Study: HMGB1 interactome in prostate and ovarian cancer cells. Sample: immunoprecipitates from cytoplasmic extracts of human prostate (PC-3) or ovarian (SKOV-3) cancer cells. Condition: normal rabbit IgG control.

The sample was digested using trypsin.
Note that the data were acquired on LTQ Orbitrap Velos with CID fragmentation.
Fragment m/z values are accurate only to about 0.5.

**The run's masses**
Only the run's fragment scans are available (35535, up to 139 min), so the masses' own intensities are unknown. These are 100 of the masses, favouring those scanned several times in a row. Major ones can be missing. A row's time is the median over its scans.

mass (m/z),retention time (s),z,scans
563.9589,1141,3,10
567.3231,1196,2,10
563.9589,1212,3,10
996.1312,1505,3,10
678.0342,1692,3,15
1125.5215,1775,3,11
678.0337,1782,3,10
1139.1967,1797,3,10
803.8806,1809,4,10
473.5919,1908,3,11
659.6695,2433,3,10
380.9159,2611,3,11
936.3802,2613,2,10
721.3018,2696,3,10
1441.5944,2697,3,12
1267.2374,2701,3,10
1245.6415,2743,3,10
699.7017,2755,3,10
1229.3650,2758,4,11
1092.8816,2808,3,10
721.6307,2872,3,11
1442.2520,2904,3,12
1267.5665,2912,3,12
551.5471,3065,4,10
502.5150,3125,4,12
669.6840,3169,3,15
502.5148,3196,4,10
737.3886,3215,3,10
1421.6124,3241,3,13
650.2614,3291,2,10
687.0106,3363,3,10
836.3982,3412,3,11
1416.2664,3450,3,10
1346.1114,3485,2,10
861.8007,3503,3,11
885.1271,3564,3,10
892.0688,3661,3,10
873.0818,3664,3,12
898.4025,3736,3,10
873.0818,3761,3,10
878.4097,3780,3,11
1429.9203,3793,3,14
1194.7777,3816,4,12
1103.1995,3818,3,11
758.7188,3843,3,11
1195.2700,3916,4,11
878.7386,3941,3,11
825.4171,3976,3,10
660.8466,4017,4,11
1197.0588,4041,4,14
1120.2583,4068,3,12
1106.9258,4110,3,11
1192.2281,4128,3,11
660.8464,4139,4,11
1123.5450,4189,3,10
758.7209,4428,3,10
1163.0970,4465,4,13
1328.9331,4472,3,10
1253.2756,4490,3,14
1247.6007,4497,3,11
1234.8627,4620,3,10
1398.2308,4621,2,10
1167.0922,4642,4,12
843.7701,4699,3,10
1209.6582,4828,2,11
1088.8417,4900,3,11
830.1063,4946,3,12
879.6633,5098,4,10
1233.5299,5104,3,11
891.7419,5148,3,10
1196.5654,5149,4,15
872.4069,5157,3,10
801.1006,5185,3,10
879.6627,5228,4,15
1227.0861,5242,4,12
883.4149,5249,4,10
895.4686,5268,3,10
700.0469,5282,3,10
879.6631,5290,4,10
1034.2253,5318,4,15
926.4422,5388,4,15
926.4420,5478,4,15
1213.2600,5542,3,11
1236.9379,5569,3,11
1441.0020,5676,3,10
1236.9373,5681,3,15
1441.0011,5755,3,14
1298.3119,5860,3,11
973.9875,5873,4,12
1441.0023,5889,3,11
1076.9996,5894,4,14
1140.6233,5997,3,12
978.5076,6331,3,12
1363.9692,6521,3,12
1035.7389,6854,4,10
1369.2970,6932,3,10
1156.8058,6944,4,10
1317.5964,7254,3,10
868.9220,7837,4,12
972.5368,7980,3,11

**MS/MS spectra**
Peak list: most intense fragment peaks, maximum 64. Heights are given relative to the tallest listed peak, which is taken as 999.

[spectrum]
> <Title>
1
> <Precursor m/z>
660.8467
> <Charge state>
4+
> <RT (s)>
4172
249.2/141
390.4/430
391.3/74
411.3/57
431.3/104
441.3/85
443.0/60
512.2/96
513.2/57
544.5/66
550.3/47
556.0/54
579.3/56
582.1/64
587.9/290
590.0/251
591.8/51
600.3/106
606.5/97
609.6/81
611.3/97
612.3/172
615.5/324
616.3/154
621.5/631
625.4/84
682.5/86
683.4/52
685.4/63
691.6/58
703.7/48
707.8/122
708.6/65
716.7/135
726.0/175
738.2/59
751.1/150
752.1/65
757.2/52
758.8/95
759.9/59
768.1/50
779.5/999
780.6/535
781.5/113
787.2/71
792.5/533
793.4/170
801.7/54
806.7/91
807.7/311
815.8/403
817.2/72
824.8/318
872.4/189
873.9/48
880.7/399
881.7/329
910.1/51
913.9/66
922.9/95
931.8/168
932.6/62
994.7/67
Matches:
- TFTVTEKPEVIDASELTPAVTTYK - very high
Source protein: Immunoglobulin G-binding protein G (spg, P06654, Streptococcus sp.), a common contaminant
Peak identities: 249.2 [b2] | 390.4 [y7^2+] | 411.3 [y3] | 431.3 [b4-H2O] | 512.2 [y4] | 550.3 [b5] | 611.3 [y5] | 682.5 [y6] | 707.8 [b13-H2O^2+] | 716.7 [b13^2+] | 751.1 [b14-H2O^2+] | 779.5 [y7] | 780.6 [y7 M+1] | 807.7 [b7] | 815.8 [b15-H2O^2+] | 824.8 [b15^2+] | 880.7 [y8] | 931.8 [b17^2+]

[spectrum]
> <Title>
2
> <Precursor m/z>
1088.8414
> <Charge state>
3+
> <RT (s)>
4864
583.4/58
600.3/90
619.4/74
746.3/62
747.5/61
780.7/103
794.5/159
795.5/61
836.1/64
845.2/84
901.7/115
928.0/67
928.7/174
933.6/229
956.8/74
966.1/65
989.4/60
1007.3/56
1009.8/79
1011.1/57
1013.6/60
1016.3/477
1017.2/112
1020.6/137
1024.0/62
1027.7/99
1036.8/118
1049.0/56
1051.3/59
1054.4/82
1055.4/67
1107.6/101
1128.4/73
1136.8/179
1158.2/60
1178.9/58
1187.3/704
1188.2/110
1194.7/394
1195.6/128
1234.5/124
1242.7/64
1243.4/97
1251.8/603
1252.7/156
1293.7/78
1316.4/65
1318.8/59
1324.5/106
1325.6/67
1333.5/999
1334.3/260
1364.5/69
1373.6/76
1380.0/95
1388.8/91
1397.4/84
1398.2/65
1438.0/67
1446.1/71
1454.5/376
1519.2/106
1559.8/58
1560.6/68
Matches:
- DIENQYETQITQIEHEVSSSGQEVQSSAK - very high
Source protein: Keratin, type I cytoskeletal 9 (KRT9, P35527) (or a close relative), a common contaminant
Peak identities: 583.4 [b5-NH3] | 600.3 [b5] | 619.4 [y6] | 746.3 [b6-NH3] | 780.7 [y15^2+] | 845.2 [y16^2+] | 901.7 [y17^2+] | 933.6 [y9] | 1016.3 [y19^2+] | 1020.6 [y10] | 1107.6 [y11] | 1136.8 [y21^2+] | 1187.3 [y22^2+] | 1194.7 [y12] | 1195.6 [y12 M+1] | 1234.5 [b10] | 1242.7 [y23-H2O^2+] | 1251.8 [y23^2+] | 1293.7 [y13] | 1333.5 [y24^2+] | 1397.4 [y25^2+] | 1454.5 [y26^2+] | 1519.2 [y27^2+]

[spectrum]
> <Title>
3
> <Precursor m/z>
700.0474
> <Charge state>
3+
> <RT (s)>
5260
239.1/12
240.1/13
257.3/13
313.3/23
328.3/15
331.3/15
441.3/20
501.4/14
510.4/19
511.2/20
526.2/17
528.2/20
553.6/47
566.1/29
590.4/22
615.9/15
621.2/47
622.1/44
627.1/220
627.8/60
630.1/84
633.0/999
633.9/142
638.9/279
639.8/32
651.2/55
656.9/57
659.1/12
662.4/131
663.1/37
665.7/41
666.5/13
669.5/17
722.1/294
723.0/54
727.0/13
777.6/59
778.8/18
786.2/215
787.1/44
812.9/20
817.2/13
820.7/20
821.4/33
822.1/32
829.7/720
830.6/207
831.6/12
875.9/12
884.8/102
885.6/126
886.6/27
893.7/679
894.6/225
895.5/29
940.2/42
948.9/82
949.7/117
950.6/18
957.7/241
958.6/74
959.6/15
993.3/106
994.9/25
Matches:
- LAQQSQALQELISELDRR - very high
Source protein: E3 ubiquitin-protein ligase TRIM21 (TRIM21, P19474)
Peak identities: 511.2 [b5-NH3] | 528.2 [b5] | 566.1 [y9^2+] | 630.1 [y10^2+] | 633.0 [y16-H2O^3+] | 638.9 [y16^3+] | 662.4 [b12^2+ or y17^3+] | 722.1 [y12^2+] | 786.2 [y13^2+] | 829.7 [y14^2+] | 884.8 [b16^2+ or y15-H2O^2+] | 893.7 [y15^2+] | 948.9 [y16-H2O^2+ or y16-NH3^2+] | 957.7 [y16^2+] | 993.3 [y17^2+]

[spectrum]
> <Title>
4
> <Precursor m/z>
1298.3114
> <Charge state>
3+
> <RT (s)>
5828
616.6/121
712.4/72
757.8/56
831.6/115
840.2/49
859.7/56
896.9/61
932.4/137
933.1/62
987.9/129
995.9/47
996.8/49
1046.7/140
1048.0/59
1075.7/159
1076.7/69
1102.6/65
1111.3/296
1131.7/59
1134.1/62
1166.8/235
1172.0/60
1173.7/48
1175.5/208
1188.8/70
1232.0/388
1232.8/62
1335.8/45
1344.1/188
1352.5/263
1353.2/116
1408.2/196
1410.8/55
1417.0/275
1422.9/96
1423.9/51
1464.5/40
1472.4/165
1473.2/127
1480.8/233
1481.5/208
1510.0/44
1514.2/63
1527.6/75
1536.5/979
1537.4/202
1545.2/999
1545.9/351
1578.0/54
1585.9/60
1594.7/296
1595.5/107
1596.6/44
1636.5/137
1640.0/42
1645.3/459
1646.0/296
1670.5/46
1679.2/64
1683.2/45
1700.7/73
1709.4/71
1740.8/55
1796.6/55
Matches:
- SEEMQTVQQEQLLQETQALQQSFLSEKDSLLQR - very high
Source protein: Plectin (PLEC, Q15149)
Peak identities: 616.6 [y5] | 840.2 [y14^2+] | 859.7 [y7] | 896.9 [y15^2+] | 932.4 [y16^2+] | 987.9 [y25^3+ or y17-NH3^2+] | 1046.7 [y18^2+] | 1075.7 [y9] | 1076.7 [y9 M+1] | 1111.3 [y19^2+] | 1173.7 [b10-NH3] | 1175.5 [y20^2+] | 1188.8 [y10] | 1232.0 [y21^2+] | 1335.8 [y11] | 1352.5 [y23^2+] | 1417.0 [y24^2+] | 1422.9 [y12] | 1423.9 [y12 M+1] | 1480.8 [y25^2+] | 1545.2 [y26^2+] | 1594.7 [y27^2+] | 1645.3 [y28^2+] | 1679.2 [y14] | 1683.2 [b29^2+] | 1709.4 [y29^2+]

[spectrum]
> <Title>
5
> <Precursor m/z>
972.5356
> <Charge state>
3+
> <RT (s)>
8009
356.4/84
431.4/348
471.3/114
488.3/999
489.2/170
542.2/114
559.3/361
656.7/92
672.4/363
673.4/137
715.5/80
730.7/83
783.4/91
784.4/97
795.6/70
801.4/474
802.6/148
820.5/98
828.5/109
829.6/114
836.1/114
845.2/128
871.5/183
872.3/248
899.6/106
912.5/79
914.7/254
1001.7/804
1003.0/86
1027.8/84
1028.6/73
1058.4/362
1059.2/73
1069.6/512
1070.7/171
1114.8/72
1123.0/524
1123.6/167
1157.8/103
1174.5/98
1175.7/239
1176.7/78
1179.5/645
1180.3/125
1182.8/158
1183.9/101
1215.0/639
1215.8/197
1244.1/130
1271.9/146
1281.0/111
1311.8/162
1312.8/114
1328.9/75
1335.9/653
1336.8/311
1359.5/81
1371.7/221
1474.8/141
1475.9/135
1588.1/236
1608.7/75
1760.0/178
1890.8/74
Matches:
- VGAGAPVYLAAVLEYLTAEILELAGNAAR - very high
Source protein: Histone H2A type 1-B/E (H2AC4, P04908) (or a close relative)
Peak identities: 431.4 [y4] | 471.3 [y5-NH3] | 488.3 [y5] | 489.2 [y5 M+1] | 542.2 [y6-NH3] | 559.3 [y6] | 656.7 [b14^2+] | 672.4 [y7] | 673.4 [y7 M+1] | 715.5 [b8] | 783.4 [y8-H2O] | 784.4 [y8-NH3] | 801.4 [y8] | 802.6 [y8 M+1] | 828.5 [b9] | 836.1 [b17-H2O^2+] | 845.2 [b17^2+] | 871.5 [b18-H2O^2+ or a10] | 899.6 [b10] | 1001.7 [b20^2+] | 1027.8 [y10] | 1058.4 [b21^2+] | 1069.6 [b12] | 1070.7 [b12 M+1] | 1123.0 [b22^2+] | 1179.5 [b23^2+] | 1182.8 [y22^2+ or b13] | 1215.0 [b24^2+] | 1271.9 [y24-H2O^2+] | 1281.0 [y24^2+] | 1311.8 [b14] | 1312.8 [b14 M+1] | 1328.9 [y13] | 1335.9 [b27^2+] | 1474.8 [b15] | 1475.9 [b15 M+1] | 1760.0 [b18]

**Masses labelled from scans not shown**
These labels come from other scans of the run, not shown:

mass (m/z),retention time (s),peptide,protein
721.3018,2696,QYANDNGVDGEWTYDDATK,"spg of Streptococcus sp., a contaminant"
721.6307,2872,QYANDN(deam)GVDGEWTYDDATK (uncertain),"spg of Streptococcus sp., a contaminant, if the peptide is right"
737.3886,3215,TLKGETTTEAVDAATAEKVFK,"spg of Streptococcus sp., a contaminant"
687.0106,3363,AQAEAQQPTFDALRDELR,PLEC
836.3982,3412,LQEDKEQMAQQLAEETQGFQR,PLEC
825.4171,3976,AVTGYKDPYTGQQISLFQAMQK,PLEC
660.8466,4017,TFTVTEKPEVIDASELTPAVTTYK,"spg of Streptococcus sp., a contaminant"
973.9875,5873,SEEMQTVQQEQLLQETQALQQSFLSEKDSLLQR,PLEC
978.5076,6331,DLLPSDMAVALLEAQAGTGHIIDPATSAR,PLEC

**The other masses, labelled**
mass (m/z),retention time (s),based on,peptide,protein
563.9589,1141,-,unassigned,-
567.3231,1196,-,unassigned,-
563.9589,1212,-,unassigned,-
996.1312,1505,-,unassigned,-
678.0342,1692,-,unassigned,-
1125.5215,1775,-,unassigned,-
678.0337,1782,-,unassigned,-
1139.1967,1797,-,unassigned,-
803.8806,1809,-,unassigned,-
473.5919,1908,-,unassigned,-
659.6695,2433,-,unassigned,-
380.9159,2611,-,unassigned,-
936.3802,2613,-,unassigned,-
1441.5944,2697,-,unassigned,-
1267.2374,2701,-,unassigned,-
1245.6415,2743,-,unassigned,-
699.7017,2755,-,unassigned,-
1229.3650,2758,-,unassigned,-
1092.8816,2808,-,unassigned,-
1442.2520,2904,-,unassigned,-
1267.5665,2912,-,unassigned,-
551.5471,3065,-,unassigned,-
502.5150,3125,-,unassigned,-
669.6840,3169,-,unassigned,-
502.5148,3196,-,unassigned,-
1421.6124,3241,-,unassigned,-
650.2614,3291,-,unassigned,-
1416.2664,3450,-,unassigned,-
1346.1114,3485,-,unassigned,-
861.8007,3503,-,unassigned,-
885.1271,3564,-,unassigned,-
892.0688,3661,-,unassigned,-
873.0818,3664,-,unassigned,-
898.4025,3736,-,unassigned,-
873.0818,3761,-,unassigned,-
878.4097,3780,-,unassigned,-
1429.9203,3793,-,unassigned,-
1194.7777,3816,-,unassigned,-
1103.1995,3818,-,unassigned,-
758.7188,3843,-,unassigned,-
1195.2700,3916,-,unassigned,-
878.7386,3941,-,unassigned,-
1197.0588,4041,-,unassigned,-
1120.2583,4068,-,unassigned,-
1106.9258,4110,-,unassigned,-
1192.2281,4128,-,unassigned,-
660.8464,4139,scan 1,TFTVTEKPEVIDASELTPAVTTYK,"spg of Streptococcus sp., a contaminant"
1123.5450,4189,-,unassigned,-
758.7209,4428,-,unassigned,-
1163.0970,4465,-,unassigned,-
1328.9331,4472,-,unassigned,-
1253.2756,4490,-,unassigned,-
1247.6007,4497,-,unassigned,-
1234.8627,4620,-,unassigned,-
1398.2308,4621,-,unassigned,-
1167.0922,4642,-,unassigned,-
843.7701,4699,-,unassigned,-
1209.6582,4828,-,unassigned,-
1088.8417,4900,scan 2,DIENQYETQITQIEHEVSSSGQEVQSSAK,"KRT9 (or a close relative), a contaminant"
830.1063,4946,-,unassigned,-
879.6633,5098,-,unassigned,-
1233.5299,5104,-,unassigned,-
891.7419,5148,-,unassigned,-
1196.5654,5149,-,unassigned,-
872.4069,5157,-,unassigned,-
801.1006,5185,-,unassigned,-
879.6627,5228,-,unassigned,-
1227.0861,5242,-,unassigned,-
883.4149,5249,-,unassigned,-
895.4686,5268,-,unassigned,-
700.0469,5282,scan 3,LAQQSQALQELISELDRR,TRIM21
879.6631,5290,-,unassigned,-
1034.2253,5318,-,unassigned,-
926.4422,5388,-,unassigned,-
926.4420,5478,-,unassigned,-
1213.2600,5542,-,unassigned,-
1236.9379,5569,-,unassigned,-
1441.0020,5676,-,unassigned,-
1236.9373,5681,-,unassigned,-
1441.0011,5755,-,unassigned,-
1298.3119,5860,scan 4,SEEMQTVQQEQLLQETQALQQSFLSEKDSLLQR,PLEC
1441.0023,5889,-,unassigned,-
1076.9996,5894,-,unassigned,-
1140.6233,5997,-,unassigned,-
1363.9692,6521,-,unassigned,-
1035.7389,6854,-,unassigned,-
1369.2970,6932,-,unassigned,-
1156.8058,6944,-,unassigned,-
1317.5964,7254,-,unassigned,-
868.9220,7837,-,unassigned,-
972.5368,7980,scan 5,VGAGAPVYLAAVLEYLTAEILELAGNAAR,H2AC4 (or a close relative)

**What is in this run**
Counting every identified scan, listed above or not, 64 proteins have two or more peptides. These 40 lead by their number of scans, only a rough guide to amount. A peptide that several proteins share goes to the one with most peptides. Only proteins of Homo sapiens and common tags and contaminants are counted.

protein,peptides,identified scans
"Plectin (PLEC, Q15149)",298,2537
"Vimentin (VIM, P08670)",55,1010
"Immunoglobulin G-binding protein G (spg, P06654, Streptococcus sp.), a common contaminant",37,932
"Serine protease 1 (PRSS1, P00760, Bos taurus), a common contaminant",13,463
"Keratin, type II cytoskeletal 1 (KRT1, P04264), a common contaminant",35,315
"E3 ubiquitin-protein ligase TRIM21 (TRIM21, P19474)",19,192
"Keratin, type I cytoskeletal 10 (KRT10, P13645), a common contaminant",23,166
"Nestin (NES, P48681)",43,141
"Keratin, type I cytoskeletal 9 (KRT9, P35527), a common contaminant",16,111
"Keratin, type I cytoskeletal 18 (KRT18, P05783)",21,98
"Keratin, type II cytoskeletal 7 (KRT7, P08729)",22,90
"Keratin, type II cytoskeletal 2 epidermal (KRT2, P35908), a common contaminant",16,84
"Histone H3.1 (H3C1, P68431)",3,67
"Keratin, type I cytoskeletal 19 (KRT19, P08727)",15,53
"Histone H2A type 1-B/E (H2AC4, P04908) (or a close relative)",4,52
"Keratin, type II cytoskeletal 8 (KRT8, P05787)",16,46
"Tubulin beta chain (TUBB, P07437)",10,46
"Histone H4 (H4C1, P62805)",6,38
"Tubulin alpha-1A chain (TUBA1A, Q71U36) (or a close relative)",8,33
"Histone H2A type 1-D (H2AC7, P20671) (or a close relative)",2,26
"Y-box-binding protein 1 (YBX1, P67809)",6,25
"Alpha-S1-casein (CSN1S1, P02662, Bos taurus), a common contaminant",5,21
"Beta-casein (CSN2, P02666, Bos taurus), a common contaminant",2,21
"Neurofilament light polypeptide (NEFL, P07196)",11,19
"Desmoplakin (DSP, P15924)",12,18
"Annexin A2 (ANXA2, P07355)",4,18
"Keratin, type I cytoskeletal 14 (KRT14, P02533), a common contaminant",6,17
"Isoform 4 of Plectin (PLEC, Q15149-4)",3,17
"Histone H2B type 1-D (H2BC5, P58876) (or a close relative)",4,15
"Keratin, type II cytoskeletal 5 (KRT5, P13647), a common contaminant",6,14
"Actin, cytoplasmic 2 (ACTG1, P63261) (or a close relative)",6,13
"Heat shock cognate 71 kDa protein (HSPA8, P11142)",6,12
"Small ribosomal subunit protein uS3 (RPS3, P23396)",6,12
"Histone H1.3 (H1-3, P16402) (or a close relative)",4,11
"Immunoglobulin kappa constant (IGKC, P01834) (or a close relative)",2,11
"Histone H3.2 (H3C15, Q71DI3)",2,10
"Polyadenylate-binding protein 1 (PABPC1, P11940)",4,8
"Keratin, type I cytoskeletal 16 (KRT16, P08779), a common contaminant",4,8
"Small ribosomal subunit protein eS25 (RPS25, P62851)",3,8
"Replication protein A 70 kDa DNA-binding subunit (RPA1, P27694)",5,7